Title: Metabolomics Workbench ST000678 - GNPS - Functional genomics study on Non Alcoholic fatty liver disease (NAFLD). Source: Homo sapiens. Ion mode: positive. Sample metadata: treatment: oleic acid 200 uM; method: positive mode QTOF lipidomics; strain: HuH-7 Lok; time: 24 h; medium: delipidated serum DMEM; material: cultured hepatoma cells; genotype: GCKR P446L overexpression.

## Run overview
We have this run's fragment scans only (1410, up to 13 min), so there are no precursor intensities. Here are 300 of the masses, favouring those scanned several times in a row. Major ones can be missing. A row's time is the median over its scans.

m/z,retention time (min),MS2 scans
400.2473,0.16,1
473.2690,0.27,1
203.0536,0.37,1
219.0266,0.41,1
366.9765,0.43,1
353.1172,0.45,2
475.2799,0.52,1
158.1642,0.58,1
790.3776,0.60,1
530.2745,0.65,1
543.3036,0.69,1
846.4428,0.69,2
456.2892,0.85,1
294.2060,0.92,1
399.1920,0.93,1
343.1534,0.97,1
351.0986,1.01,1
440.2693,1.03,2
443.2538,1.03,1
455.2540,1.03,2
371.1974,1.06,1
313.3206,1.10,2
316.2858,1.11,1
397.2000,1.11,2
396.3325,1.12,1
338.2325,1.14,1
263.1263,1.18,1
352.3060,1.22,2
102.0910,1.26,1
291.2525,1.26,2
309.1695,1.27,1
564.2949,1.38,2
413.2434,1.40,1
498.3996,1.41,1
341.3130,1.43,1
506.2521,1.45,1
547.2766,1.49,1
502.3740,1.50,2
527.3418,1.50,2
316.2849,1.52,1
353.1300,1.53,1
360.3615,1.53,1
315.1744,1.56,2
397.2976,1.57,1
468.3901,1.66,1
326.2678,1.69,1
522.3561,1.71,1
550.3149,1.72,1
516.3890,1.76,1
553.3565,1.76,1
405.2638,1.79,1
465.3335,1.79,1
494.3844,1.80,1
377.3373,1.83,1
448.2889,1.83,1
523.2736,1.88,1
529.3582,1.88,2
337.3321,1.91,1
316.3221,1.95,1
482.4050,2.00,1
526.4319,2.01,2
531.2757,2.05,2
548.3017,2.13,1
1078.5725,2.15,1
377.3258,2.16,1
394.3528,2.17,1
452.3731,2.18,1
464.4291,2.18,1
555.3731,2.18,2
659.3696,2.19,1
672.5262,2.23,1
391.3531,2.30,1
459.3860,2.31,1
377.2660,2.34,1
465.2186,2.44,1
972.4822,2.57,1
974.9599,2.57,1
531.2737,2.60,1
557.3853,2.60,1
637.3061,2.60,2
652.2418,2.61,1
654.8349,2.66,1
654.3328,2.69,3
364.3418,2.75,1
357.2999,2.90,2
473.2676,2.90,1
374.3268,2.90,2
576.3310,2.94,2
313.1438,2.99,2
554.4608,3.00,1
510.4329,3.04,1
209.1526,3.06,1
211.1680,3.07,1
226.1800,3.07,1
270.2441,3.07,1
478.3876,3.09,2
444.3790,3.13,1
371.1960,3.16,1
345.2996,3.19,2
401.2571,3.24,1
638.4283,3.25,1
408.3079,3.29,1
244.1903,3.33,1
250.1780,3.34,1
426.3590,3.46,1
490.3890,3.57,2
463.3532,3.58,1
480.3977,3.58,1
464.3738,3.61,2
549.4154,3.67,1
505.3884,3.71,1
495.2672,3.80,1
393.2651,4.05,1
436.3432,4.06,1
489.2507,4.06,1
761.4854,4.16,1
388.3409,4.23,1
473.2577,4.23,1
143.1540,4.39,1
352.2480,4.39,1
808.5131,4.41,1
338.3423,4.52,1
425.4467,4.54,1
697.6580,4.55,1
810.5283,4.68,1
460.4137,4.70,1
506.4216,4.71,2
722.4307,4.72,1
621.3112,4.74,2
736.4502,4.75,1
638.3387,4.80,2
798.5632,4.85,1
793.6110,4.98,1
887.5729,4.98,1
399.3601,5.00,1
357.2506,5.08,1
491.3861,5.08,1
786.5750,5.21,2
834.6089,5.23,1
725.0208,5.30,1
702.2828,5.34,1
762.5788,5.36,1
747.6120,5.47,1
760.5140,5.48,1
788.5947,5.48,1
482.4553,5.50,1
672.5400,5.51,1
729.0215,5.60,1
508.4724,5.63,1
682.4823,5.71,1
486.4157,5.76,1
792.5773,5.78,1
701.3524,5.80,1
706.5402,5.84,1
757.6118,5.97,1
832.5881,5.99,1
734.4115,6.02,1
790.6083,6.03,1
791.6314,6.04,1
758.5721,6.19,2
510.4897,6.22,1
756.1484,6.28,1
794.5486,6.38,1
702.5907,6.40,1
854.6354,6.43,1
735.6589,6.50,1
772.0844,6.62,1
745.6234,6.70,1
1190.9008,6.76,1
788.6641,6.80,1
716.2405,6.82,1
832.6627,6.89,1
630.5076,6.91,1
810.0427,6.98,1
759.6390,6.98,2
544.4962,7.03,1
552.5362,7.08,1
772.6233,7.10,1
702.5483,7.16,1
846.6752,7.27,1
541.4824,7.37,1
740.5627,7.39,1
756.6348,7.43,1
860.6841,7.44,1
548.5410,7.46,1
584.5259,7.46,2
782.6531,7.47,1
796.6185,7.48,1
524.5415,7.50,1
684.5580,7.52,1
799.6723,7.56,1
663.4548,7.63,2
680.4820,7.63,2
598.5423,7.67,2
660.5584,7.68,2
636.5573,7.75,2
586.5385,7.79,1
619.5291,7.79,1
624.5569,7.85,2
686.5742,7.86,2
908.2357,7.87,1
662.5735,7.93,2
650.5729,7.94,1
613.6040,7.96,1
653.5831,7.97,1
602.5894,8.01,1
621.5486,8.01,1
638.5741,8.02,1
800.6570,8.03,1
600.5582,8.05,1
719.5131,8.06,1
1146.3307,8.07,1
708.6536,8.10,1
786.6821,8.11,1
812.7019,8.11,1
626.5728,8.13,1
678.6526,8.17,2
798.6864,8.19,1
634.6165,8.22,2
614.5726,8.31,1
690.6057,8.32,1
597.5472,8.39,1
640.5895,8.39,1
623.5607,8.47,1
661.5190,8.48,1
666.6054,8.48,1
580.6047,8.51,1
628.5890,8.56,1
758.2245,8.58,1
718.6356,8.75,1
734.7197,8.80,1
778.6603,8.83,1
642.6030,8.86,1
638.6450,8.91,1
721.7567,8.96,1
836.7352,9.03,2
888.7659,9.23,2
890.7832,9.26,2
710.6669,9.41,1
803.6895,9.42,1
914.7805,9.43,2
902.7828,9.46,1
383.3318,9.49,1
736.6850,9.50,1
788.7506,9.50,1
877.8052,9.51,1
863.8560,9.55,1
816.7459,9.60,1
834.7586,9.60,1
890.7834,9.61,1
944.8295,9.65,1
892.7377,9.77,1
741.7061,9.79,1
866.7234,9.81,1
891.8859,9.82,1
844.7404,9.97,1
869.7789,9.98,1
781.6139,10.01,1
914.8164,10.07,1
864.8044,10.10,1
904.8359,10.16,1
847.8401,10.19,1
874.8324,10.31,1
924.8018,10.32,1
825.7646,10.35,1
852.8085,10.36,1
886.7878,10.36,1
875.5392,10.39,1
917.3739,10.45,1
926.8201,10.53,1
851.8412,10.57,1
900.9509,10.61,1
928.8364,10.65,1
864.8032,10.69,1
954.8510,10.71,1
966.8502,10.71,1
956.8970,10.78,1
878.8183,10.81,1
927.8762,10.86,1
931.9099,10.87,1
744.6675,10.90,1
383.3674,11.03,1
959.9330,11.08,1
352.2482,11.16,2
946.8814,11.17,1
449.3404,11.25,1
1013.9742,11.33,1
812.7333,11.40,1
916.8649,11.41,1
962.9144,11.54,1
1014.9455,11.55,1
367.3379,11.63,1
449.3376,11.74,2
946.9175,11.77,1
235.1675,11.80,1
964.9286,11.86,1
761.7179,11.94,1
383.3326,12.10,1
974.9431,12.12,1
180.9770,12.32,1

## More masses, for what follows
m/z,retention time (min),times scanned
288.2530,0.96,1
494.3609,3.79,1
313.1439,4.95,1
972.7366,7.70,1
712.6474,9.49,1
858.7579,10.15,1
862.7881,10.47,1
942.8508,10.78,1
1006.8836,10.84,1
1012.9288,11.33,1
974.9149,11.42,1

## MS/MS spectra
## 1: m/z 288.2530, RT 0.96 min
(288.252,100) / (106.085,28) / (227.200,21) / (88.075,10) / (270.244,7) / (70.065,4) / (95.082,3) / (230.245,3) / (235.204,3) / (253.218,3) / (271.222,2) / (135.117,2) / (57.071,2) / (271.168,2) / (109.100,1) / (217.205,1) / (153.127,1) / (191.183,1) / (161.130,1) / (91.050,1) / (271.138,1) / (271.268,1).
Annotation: Likely Lauryl diethanolamide, CCCCCCCCCCCC(=O)N(CCO)CCO or a close isomer (C16H33NO3, [M+H]+).
Peaks:
- 288.252 precursor
- 227.200 C14H27O2+ (loss of C2H7NO)
- 153.127 C10H17O+
- 135.117 C10H15+
- 106.085 C4H12NO2+
- 88.075 C4H10NO+
- 70.065 C4H8N+
- 57.071 C4H9+

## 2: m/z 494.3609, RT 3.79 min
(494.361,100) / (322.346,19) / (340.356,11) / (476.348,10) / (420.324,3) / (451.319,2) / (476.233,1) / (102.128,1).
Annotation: Lipid LPE O-20:1 (C25H52NO6P, [M+H]+); chains and positions are not fixed.
Peaks:
- 494.361 precursor
- 476.348 C25H51NO5P+ (loss of H2O)
- 451.319 C23H48O6P+ (loss of C2H5N)
- 420.324 C22H47NO4P+ (loss of C3H6O2)
- 340.356 C22H46NO+
- 322.346 C22H44N+
- 102.128 C6H16N+

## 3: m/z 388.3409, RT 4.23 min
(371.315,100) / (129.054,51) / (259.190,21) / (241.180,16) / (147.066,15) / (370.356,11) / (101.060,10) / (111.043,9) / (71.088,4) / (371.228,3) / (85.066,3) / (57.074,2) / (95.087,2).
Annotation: Likely Di(2-ethylhexyl) adipate, CCCCC(CC)COC(=O)CCCCC(=O)OCC(CC)CCCC (C22H42O4, [M+NH4]+). Class: Fatty Acyls.
Chance of each structure for C22H42O4 [M+NH4]+:
- Di(2-ethylhexyl) adipate, CCCCC(CC)COC(=O)CCCCC(=O)OCC(CC)CCCC (0.84)
- Dioctyl adipate, CCCCCCCCOC(=O)CCCCC(=O)OCCCCCCCC (0.07)
- something else (0.09)
Peaks:
- 371.315 C22H43O4+ (loss of NH3)
- 259.190 C14H27O4+
- 147.066 C6H11O4+
- 129.054 C6H9O3+
- 111.043 C6H7O2+
- 101.060 C5H9O2+

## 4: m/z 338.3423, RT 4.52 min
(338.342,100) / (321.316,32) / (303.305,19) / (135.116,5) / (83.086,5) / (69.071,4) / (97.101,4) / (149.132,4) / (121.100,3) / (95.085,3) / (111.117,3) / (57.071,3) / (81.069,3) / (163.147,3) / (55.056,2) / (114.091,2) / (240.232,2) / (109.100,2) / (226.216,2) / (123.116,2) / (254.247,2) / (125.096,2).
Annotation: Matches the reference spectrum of FA 22:1 amide: C22H43NO, ion [M+H]+. (fatty acid amide).
Peaks:
- 338.342 precursor
- 321.316 C22H41O+ (loss of NH3)
- 303.305 C22H39+ (loss of H2O + NH3)
- 254.247 C16H32NO+ (loss of C6H12)
- 240.232 C15H30NO+ (loss of C7H14)
- 226.216 C14H28NO+
- 163.147 C12H19+
- 149.132 C11H17+
- 125.096 C8H13O+
- 123.116 C9H15+
- 121.100 C9H13+
- 114.091 C6H12NO+
- 111.117 C8H15+
- 109.100 C8H13+
- 97.101 C7H13+
- 95.085 C7H11+
- 83.086 C6H11+
- 81.069 C6H9+

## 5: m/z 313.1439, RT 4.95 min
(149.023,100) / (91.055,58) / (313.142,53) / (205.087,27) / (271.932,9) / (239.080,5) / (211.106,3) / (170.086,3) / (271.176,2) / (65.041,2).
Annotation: Tentatively Benzyl butyl phthalate, CCCCOC(=O)c1ccccc1C(=O)OCc1ccccc1 or a related isomer (C19H20O4, [M+H]+). This spectrum alone may not be enough to confirm it.
Peaks:
- 313.142 precursor
- 149.023 C8H5O3+
- 91.055 C7H7+

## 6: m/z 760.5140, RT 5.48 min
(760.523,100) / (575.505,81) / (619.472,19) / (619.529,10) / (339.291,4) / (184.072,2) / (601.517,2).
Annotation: PS 34:2, C40H74NO10P, [M+H]+; phosphatidylserine by its class-specific fragments.
Peaks:
- 619.529 C39H71O5+
- 575.505 C37H67O4+

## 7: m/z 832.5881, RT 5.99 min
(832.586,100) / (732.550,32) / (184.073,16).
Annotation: phosphatidylcholine; PC 40:7; C48H82NO8P; [M+H]+.
Peaks:
- 832.586 precursor
- 184.073 C5H15NO4P+

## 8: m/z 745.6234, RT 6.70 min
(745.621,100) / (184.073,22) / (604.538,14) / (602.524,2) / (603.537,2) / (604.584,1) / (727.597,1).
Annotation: sphingomyelin; SM 37:1;O2; C42H85N2O6P; [M+H]+.
Peaks:
- 745.621 precursor
- 602.524 C35H73NO4P+
- 184.073 C5H15NO4P+

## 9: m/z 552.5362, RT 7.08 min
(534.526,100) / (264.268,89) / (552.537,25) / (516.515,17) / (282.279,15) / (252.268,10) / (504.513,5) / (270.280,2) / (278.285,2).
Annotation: Fragments are those of a ceramide. Mass fits Cer 18:1;O2/17:0, C35H69NO3, as [M+H]+.
Peaks:
- 552.537 precursor
- 534.526 C35H68NO2+ (loss of H2O)
- 516.515 C35H66NO+ (loss of 2 H2O)
- 504.513 C34H66NO+ (loss of CH4O2)
- 282.279 C18H36NO+
- 264.268 C18H34N+
- 252.268 C17H34N+

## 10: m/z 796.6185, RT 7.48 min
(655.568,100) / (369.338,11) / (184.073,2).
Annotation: Tentatively the lipid PC O-36:1 (C44H88NO7P, [M+Na]+). This ion alone may not settle the call.
Peaks:
- 655.568 C43H75O4+

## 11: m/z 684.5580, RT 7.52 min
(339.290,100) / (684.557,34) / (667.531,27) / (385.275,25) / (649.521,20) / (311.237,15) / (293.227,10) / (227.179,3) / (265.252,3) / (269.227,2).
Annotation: [M+NH4]+ of DG 18:1_22:6, C43H70O5 (rule-based lipid annotation).
Peaks:
- 684.557 precursor
- 667.531 C43H71O5+ (loss of NH3)
- 649.521 C43H69O4+ (loss of H2O + NH3)
- 385.275 C25H37O3+
- 339.290 C21H39O3+
- 311.237 C22H31O+
- 293.227 C22H29+

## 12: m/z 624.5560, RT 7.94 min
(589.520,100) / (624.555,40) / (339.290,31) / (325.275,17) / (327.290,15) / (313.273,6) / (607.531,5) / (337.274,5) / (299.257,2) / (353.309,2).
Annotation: Fragments are those of a diacylglycerol. Mass fits DG 35:2, C38H70O5, as [M+NH4]+.
Peaks:
- 624.555 precursor
- 607.531 C38H71O5+ (loss of NH3)
- 589.520 C38H69O4+ (loss of H2O + NH3)
- 339.290 C21H39O3+
- 337.274 C21H37O3+
- 327.290 C20H39O3+
- 325.275 C20H37O3+
- 313.273 C19H37O3+

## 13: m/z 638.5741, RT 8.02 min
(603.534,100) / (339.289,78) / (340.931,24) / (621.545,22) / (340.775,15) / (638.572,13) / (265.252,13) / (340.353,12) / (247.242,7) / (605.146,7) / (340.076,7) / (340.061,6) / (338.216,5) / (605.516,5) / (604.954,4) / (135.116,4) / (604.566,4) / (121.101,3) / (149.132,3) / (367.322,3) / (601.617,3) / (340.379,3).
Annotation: diacylglycerol; DG 18:1_18:1; C39H72O5; [M+NH4]+.
Peaks:
- 638.572 precursor
- 621.545 C39H73O5+ (loss of NH3)
- 603.534 C39H71O4+ (loss of H2O + NH3)
- 339.289 C21H39O3+
- 265.252 C18H33O+
- 247.242 C18H31+
- 135.116 C10H15+

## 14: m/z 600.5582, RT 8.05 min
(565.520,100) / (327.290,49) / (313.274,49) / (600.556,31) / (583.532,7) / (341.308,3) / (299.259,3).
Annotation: diacylglycerol; DG 16:0_17:0; C36H70O5; [M+NH4]+.
Peaks:
- 600.556 precursor
- 583.532 C36H71O5+ (loss of NH3)
- 565.520 C36H69O4+ (loss of H2O + NH3)
- 327.290 C20H39O3+
- 313.274 C19H37O3+

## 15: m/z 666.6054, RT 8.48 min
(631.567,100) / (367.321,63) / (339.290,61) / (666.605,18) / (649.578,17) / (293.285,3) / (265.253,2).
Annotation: diacylglycerol; DG 18:1_20:1; C41H76O5; [M+NH4]+.
Peaks:
- 666.605 precursor
- 649.578 C41H77O5+ (loss of NH3)
- 631.567 C41H75O4+ (loss of H2O + NH3)
- 367.321 C23H43O3+
- 339.290 C21H39O3+

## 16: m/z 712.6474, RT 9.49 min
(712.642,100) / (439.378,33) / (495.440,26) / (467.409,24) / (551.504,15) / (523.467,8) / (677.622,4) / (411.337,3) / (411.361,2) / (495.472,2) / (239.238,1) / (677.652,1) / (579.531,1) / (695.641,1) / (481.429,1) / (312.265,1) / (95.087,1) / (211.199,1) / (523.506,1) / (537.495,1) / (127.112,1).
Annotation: Level 3: TG 40:0 | C43H82O6 | [M+NH4]+. Only the total of carbons and double bonds is known.
Peaks:
- 712.642 precursor
- 551.504 C35H67O4+
- 495.440 C31H59O4+
- 467.409 C29H55O4+
- 439.378 C27H51O4+

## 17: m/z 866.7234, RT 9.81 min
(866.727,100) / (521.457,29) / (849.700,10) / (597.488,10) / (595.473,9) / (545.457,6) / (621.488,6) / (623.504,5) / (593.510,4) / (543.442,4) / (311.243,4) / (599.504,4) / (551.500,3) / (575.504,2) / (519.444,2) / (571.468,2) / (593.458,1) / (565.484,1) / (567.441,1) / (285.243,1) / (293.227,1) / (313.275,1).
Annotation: [M+NH4]+ of TG 52:7, C55H92O6 (rule-based lipid annotation).
Peaks:
- 866.727 precursor
- 849.700 C55H93O6+ (loss of NH3)
- 623.504 C41H67O4+
- 621.488 C41H65O4+
- 599.504 C39H67O4+
- 597.488 C39H65O4+
- 595.473 C39H63O4+
- 593.510 C37H69O5+
- 593.458 C39H61O4+
- 575.504 C37H67O4+
- 571.468 C37H63O4+
- 567.441 C37H59O4+
- 551.500 C35H67O4+
- 545.457 C35H61O4+
- 543.442 C35H59O4+
- 521.457 C33H61O4+
- 293.227 C22H29+
- 285.243 C17H33O3+

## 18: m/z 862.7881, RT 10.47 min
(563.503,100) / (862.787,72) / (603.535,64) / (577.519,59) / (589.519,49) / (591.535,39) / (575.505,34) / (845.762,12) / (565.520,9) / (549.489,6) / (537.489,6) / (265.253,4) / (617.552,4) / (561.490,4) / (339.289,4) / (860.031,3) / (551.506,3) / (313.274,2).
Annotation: Lipid: TG 51:2 (C54H100O6, [M+NH4]+).
Peaks:
- 862.787 precursor
- 845.762 C54H101O6+ (loss of NH3)
- 603.535 C39H71O4+
- 591.535 C38H71O4+
- 589.519 C38H69O4+
- 577.519 C37H69O4+
- 575.505 C37H67O4+
- 565.520 C36H69O4+
- 563.503 C36H67O4+
- 549.489 C35H65O4+
- 537.489 C34H65O4+

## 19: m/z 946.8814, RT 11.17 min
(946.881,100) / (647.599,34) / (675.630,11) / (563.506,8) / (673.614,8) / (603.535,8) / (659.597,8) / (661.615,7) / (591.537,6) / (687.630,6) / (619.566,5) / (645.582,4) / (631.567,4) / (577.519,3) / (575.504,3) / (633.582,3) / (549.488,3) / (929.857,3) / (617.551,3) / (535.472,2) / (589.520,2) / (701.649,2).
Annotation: [M+NH4]+ of TG 57:2, C60H112O6 (rule-based lipid annotation).
Peaks:
- 946.881 precursor
- 929.857 C60H113O6+ (loss of NH3)
- 687.630 C45H83O4+
- 675.630 C44H83O4+
- 673.614 C44H81O4+
- 661.615 C43H81O4+
- 659.597 C43H79O4+
- 647.599 C42H79O4+
- 645.582 C42H77O4+
- 633.582 C41H77O4+
- 631.567 C41H75O4+
- 619.566 C40H75O4+
- 617.551 C40H73O4+
- 603.535 C39H71O4+
- 591.537 C38H71O4+
- 589.520 C38H69O4+
- 577.519 C37H69O4+
- 575.504 C37H67O4+
- 563.506 C36H67O4+
- 549.488 C35H65O4+
- 535.472 C34H63O4+

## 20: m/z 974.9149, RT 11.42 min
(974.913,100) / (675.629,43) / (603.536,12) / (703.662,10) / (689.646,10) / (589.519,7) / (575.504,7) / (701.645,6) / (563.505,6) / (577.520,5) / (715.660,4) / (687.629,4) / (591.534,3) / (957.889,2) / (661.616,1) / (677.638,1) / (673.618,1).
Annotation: Lipid: TG 59:2 (C62H116O6, [M+NH4]+).
Peaks:
- 974.913 precursor
- 715.660 C47H87O4+
- 703.662 C46H87O4+
- 701.645 C46H85O4+
- 689.646 C45H85O4+
- 687.629 C45H83O4+
- 675.629 C44H83O4+
- 603.536 C39H71O4+
- 591.534 C38H71O4+
- 589.519 C38H69O4+
- 577.520 C37H69O4+
- 575.504 C37H67O4+
- 563.505 C36H67O4+

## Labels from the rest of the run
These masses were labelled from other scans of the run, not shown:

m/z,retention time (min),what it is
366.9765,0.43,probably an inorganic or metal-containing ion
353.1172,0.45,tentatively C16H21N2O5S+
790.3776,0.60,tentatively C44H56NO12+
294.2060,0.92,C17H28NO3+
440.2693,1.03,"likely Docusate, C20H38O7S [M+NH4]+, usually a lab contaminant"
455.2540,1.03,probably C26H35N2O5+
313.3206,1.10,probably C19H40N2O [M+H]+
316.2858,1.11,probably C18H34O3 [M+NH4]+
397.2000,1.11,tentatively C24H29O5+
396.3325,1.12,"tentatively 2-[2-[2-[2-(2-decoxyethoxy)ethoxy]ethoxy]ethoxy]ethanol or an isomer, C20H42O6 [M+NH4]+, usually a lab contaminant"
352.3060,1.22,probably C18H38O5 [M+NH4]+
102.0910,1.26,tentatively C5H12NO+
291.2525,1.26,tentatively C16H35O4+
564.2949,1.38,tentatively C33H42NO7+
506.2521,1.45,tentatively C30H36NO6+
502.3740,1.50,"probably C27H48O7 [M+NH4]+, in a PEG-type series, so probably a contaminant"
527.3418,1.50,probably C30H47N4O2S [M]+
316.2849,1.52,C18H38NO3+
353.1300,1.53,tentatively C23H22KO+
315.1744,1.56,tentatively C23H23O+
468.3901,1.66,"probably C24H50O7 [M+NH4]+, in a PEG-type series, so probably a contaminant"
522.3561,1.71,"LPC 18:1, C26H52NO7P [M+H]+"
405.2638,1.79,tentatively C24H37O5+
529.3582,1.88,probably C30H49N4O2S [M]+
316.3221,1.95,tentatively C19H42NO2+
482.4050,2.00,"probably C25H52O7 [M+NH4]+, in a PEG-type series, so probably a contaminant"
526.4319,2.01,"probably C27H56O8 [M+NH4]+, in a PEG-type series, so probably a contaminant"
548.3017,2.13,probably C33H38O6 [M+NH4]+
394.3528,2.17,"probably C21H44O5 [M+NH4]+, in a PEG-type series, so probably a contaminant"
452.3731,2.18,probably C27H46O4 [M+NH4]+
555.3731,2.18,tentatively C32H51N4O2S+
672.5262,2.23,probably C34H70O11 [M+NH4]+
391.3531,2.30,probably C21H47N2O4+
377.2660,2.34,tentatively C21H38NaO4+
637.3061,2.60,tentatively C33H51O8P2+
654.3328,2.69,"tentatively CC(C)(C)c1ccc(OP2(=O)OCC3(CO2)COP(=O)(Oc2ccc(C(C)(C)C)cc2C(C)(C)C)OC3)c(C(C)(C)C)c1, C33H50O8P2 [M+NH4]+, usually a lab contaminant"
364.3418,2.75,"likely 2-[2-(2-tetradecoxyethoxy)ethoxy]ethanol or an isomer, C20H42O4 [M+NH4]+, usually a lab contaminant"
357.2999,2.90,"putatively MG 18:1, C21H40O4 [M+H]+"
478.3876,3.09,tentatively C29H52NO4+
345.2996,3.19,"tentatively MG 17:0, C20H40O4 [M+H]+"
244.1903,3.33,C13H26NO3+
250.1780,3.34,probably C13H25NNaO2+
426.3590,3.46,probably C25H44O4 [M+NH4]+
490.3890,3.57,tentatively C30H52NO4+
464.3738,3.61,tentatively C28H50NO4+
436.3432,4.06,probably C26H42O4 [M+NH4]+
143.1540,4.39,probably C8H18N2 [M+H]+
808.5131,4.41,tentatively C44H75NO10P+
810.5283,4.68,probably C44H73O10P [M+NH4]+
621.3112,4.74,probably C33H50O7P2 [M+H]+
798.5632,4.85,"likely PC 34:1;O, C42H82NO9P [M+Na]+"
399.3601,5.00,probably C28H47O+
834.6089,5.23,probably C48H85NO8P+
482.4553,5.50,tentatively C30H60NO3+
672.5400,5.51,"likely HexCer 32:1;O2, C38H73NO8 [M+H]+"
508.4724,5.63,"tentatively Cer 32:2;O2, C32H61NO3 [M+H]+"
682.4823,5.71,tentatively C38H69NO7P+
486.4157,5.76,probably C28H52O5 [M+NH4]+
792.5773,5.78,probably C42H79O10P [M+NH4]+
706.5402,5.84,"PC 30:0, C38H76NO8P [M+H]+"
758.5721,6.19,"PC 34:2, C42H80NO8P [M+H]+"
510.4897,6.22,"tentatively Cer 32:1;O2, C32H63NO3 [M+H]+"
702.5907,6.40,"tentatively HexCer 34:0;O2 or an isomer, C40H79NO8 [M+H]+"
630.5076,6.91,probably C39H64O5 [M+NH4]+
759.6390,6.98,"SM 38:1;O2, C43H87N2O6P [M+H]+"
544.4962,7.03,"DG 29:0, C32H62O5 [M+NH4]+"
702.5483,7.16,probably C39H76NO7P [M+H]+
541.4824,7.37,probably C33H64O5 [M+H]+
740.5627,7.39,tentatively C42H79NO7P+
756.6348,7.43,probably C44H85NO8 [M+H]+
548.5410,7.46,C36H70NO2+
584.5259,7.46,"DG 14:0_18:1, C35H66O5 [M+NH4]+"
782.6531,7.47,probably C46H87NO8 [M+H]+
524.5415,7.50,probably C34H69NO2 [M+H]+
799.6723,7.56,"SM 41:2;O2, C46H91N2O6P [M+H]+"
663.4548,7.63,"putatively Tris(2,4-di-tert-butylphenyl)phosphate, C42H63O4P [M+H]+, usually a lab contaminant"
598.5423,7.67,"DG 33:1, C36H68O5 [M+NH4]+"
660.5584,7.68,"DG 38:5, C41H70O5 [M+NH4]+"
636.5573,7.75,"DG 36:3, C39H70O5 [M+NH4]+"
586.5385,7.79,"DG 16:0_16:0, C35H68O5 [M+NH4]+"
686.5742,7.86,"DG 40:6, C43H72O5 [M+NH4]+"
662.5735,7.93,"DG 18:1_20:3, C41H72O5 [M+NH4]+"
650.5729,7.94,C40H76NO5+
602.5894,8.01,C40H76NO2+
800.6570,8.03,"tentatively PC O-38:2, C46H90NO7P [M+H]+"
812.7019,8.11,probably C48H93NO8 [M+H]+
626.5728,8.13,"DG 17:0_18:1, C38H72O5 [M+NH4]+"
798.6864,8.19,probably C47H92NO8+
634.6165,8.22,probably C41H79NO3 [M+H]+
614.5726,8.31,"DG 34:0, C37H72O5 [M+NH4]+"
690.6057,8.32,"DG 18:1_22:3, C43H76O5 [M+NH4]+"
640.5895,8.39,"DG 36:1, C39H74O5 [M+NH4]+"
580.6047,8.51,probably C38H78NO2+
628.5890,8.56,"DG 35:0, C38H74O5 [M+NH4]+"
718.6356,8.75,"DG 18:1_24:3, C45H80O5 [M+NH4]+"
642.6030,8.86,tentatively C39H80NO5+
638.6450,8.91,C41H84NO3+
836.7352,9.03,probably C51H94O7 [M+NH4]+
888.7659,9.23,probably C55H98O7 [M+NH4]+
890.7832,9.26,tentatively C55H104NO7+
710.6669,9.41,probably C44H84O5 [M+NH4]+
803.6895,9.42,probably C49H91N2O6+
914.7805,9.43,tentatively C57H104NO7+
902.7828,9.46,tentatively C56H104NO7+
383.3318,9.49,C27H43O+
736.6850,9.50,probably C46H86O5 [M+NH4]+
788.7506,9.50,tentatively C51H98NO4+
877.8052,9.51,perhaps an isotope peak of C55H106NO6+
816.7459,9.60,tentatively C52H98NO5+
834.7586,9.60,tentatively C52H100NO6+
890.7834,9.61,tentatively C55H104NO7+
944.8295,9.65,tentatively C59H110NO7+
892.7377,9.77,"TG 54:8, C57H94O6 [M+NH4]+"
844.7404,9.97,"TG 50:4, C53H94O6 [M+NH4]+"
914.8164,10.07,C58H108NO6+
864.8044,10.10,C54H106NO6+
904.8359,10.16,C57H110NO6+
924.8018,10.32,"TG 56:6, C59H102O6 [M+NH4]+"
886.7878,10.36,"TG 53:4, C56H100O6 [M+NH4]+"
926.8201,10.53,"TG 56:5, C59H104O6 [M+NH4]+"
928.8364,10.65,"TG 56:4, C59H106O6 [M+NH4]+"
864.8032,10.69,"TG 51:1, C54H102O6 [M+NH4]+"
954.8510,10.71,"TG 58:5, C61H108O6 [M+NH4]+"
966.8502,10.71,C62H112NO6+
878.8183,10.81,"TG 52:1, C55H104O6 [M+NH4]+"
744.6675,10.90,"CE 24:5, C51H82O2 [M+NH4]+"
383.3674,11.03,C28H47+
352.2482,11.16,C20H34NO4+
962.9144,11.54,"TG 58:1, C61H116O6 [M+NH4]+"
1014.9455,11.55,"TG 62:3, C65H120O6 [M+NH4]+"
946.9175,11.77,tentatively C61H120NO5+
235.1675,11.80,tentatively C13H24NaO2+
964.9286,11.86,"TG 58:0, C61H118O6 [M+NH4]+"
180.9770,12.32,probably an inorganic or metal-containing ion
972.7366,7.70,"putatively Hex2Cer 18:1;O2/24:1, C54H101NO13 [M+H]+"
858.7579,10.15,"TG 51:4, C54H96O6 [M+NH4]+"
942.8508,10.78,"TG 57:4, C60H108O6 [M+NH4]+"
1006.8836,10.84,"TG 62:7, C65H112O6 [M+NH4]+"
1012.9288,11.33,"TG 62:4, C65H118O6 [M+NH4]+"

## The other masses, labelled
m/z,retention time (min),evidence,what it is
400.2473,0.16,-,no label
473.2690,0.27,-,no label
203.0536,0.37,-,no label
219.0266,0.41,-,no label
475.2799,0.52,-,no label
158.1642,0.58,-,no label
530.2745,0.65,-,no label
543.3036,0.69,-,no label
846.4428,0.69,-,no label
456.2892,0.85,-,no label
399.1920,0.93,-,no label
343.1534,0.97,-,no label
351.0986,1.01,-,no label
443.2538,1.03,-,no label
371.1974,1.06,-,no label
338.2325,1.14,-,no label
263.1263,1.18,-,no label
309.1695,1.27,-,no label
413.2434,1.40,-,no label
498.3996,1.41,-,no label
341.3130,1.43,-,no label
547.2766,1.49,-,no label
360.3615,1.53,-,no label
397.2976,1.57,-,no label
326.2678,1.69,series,"probably a PEG-type polymer or detergent, in a series with steps of C2H4O"
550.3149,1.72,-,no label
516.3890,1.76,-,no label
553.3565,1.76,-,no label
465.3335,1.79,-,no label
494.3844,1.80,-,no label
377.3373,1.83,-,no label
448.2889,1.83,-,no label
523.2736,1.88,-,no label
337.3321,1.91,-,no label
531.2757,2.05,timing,probably [M+H]+ of the molecule that gives 548.3017 (C33H38O6)
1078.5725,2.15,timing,probably [2M+NH4]+ of the molecule that gives 548.3017 (C33H38O6)
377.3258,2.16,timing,"probably [M+H]+ of the molecule that gives 394.3528 (C21H44O5), in a PEG-type series, so probably a contaminant"
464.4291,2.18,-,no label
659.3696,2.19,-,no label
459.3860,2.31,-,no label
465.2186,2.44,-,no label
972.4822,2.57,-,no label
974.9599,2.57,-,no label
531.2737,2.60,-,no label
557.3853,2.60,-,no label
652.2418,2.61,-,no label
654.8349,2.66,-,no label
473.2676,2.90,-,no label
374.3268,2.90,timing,probably [M+NH4]+ of the molecule that gives 357.2999 (putatively MG 18:1)
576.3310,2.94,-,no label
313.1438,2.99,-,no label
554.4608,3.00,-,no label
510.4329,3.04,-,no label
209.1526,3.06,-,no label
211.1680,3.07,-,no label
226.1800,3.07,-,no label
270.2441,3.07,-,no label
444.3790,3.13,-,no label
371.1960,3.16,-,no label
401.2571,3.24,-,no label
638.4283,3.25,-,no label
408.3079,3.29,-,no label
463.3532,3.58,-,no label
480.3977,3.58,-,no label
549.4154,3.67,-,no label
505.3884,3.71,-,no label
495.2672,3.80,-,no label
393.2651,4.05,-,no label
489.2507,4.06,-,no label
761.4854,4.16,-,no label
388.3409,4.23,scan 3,"likely Di(2-ethylhexyl) adipate, C22H42O4 [M+NH4]+, usually a lab contaminant"
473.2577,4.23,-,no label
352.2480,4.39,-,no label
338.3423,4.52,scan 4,"putatively FA 22:1 amide, C22H43NO [M+H]+, usually a lab contaminant"
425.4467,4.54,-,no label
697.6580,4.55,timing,"probably [2M+Na]+ of the molecule that gives 338.3423 (putatively FA 22:1 amide), usually a lab contaminant"
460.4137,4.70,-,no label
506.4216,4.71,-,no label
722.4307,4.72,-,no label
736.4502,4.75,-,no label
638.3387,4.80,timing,probably [M+NH4]+ of the molecule that gives 621.3112 (C33H50O7P2)
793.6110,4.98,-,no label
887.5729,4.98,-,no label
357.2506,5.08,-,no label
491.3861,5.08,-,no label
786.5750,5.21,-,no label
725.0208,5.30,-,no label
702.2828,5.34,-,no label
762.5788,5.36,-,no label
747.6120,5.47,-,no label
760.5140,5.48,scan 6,"PS 34:2, C40H74NO10P [M+H]+"
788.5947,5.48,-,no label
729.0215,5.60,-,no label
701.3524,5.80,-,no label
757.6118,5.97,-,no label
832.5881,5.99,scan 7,"PC 40:7, C48H82NO8P [M+H]+"
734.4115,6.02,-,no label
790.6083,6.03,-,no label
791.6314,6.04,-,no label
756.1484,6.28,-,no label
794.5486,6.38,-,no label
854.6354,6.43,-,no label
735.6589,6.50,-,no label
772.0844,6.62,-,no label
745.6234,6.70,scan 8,"SM 37:1;O2, C42H85N2O6P [M+H]+"
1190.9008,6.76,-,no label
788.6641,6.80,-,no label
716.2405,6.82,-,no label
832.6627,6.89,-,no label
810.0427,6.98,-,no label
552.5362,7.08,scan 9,"Cer 18:1;O2/17:0, C35H69NO3 [M+H]+"
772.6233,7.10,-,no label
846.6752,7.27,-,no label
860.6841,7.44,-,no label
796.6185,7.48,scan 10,"tentatively PC O-36:1, C44H88NO7P [M+Na]+"
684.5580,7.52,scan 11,"DG 18:1_22:6, C43H70O5 [M+NH4]+"
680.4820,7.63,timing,"probably [M+NH4]+ of the molecule that gives 663.4548 (putatively Tris(2,4-di-tert-butylphenyl)phosphate), usually a lab contaminant"
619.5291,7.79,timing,probably [M+H]+ of the molecule that gives 636.5573 (DG 36:3)
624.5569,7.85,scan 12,"DG 35:2, C38H70O5 [M+NH4]+"
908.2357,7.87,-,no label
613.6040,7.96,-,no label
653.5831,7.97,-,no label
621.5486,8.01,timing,probably [M+H]+ of the molecule that gives 638.5741 (DG 18:1_18:1)
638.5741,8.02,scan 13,"DG 18:1_18:1, C39H72O5 [M+NH4]+"
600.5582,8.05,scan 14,"DG 16:0_17:0, C36H70O5 [M+NH4]+"
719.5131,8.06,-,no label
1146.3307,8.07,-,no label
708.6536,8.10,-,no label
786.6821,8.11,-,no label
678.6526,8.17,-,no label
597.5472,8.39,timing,probably [M+H]+ of the molecule that gives 614.5726 (DG 34:0)
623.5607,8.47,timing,probably [M+H]+ of the molecule that gives 640.5895 (DG 36:1)
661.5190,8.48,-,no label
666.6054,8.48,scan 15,"DG 18:1_20:1, C41H76O5 [M+NH4]+"
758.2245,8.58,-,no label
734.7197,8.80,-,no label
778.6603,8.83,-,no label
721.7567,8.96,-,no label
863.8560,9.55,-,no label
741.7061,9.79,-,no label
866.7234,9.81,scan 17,"TG 52:7, C55H92O6 [M+NH4]+"
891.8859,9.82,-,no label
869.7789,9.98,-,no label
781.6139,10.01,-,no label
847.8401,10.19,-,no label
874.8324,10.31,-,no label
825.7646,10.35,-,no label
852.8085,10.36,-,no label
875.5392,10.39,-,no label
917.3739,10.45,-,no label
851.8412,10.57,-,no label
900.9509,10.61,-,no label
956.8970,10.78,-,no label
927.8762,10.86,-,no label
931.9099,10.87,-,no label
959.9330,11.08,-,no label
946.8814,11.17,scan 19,"TG 57:2, C60H112O6 [M+NH4]+"
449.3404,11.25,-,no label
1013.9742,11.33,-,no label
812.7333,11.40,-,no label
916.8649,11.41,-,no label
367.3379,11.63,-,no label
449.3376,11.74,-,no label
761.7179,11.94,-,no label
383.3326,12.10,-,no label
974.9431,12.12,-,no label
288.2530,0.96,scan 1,"likely Lauryl diethanolamide or an isomer, C16H33NO3 [M+H]+, usually a lab contaminant"
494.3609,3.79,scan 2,"LPE O-20:1, C25H52NO6P [M+H]+"
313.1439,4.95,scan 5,"tentatively Benzyl butyl phthalate or an isomer, C19H20O4 [M+H]+, usually a lab contaminant"
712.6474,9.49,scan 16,"TG 40:0, C43H82O6 [M+NH4]+"
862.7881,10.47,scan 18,"TG 51:2, C54H100O6 [M+NH4]+"
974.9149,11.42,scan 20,"TG 59:2, C62H116O6 [M+NH4]+"

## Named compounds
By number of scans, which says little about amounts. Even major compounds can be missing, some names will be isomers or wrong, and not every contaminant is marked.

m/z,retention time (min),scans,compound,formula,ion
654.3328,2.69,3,"tentatively CC(C)(C)c1ccc(OP2(=O)OCC3(CO2)COP(=O)(Oc2ccc(C(C)(C)C)cc2C(C)(C)C)OC3)c(C(C)(C)C)c1, usually a lab contaminant",C33H50O8P2,[M+NH4]+
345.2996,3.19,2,tentatively MG 17:0,C20H40O4,[M+H]+
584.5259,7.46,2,DG 14:0_18:1,C35H66O5,[M+NH4]+
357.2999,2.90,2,putatively MG 18:1,C21H40O4,[M+H]+
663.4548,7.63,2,"putatively Tris(2,4-di-tert-butylphenyl)phosphate, usually a lab contaminant",C42H63O4P,[M+H]+
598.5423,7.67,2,DG 33:1,C36H68O5,[M+NH4]+
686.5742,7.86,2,DG 40:6,C43H72O5,[M+NH4]+
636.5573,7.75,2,DG 36:3,C39H70O5,[M+NH4]+
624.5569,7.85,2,DG 35:2,C38H70O5,[M+NH4]+
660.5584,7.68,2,DG 38:5,C41H70O5,[M+NH4]+
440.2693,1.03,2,"likely Docusate, usually a lab contaminant",C20H38O7S,[M+NH4]+
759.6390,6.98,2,SM 38:1;O2,C43H87N2O6P,[M+H]+
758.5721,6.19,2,PC 34:2,C42H80NO8P,[M+H]+
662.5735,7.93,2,DG 18:1_20:3,C41H72O5,[M+NH4]+
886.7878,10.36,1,TG 53:4,C56H100O6,[M+NH4]+
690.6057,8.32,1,DG 18:1_22:3,C43H76O5,[M+NH4]+
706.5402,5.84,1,PC 30:0,C38H76NO8P,[M+H]+
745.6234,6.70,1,SM 37:1;O2,C42H85N2O6P,[M+H]+
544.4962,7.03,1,DG 29:0,C32H62O5,[M+NH4]+
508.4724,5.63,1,tentatively Cer 32:2;O2,C32H61NO3,[M+H]+
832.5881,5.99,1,PC 40:7,C48H82NO8P,[M+H]+
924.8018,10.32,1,TG 56:6,C59H102O6,[M+NH4]+
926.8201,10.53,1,TG 56:5,C59H104O6,[M+NH4]+
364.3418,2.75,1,"likely 2-[2-(2-tetradecoxyethoxy)ethoxy]ethanol or an isomer, usually a lab contaminant",C20H42O4,[M+NH4]+
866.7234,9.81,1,TG 52:7,C55H92O6,[M+NH4]+
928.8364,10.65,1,TG 56:4,C59H106O6,[M+NH4]+
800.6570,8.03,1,tentatively PC O-38:2,C46H90NO7P,[M+H]+
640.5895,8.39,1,DG 36:1,C39H74O5,[M+NH4]+
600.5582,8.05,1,DG 16:0_17:0,C36H70O5,[M+NH4]+
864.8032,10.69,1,TG 51:1,C54H102O6,[M+NH4]+
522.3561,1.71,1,LPC 18:1,C26H52NO7P,[M+H]+
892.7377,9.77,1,TG 54:8,C57H94O6,[M+NH4]+
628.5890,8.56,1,DG 35:0,C38H74O5,[M+NH4]+
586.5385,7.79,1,DG 16:0_16:0,C35H68O5,[M+NH4]+
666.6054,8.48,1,DG 18:1_20:1,C41H76O5,[M+NH4]+
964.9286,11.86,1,TG 58:0,C61H118O6,[M+NH4]+
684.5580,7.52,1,DG 18:1_22:6,C43H70O5,[M+NH4]+
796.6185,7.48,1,tentatively PC O-36:1,C44H88NO7P,[M+Na]+
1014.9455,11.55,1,TG 62:3,C65H120O6,[M+NH4]+
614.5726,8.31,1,DG 34:0,C37H72O5,[M+NH4]+
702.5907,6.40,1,tentatively HexCer 34:0;O2 or an isomer,C40H79NO8,[M+H]+
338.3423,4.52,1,"putatively FA 22:1 amide, usually a lab contaminant",C22H43NO,[M+H]+
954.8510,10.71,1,TG 58:5,C61H108O6,[M+NH4]+
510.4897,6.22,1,tentatively Cer 32:1;O2,C32H63NO3,[M+H]+
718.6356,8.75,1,DG 18:1_24:3,C45H80O5,[M+NH4]+
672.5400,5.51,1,likely HexCer 32:1;O2,C38H73NO8,[M+H]+
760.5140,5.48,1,PS 34:2,C40H74NO10P,[M+H]+
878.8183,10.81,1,TG 52:1,C55H104O6,[M+NH4]+
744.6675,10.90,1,CE 24:5,C51H82O2,[M+NH4]+
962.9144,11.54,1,TG 58:1,C61H116O6,[M+NH4]+
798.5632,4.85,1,likely PC 34:1;O,C42H82NO9P,[M+Na]+
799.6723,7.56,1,SM 41:2;O2,C46H91N2O6P,[M+H]+
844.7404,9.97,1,TG 50:4,C53H94O6,[M+NH4]+
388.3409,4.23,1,"likely Di(2-ethylhexyl) adipate, usually a lab contaminant",C22H42O4,[M+NH4]+
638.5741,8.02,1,DG 18:1_18:1,C39H72O5,[M+NH4]+
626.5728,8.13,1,DG 17:0_18:1,C38H72O5,[M+NH4]+
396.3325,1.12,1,"tentatively 2-[2-[2-[2-(2-decoxyethoxy)ethoxy]ethoxy]ethoxy]ethanol or an isomer, usually a lab contaminant",C20H42O6,[M+NH4]+
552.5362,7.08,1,Cer 18:1;O2/17:0,C35H69NO3,[M+H]+
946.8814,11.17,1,TG 57:2,C60H112O6,[M+NH4]+
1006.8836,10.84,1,TG 62:7,C65H112O6,[M+NH4]+
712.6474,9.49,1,TG 40:0,C43H82O6,[M+NH4]+
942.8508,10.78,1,TG 57:4,C60H108O6,[M+NH4]+
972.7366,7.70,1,putatively Hex2Cer 18:1;O2/24:1,C54H101NO13,[M+H]+
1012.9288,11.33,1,TG 62:4,C65H118O6,[M+NH4]+
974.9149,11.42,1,TG 59:2,C62H116O6,[M+NH4]+
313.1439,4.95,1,"tentatively Benzyl butyl phthalate or an isomer, usually a lab contaminant",C19H20O4,[M+H]+
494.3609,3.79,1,LPE O-20:1,C25H52NO6P,[M+H]+
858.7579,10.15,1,TG 51:4,C54H96O6,[M+NH4]+
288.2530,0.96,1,"likely Lauryl diethanolamide or an isomer, usually a lab contaminant",C16H33NO3,[M+H]+
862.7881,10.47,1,TG 51:2,C54H100O6,[M+NH4]+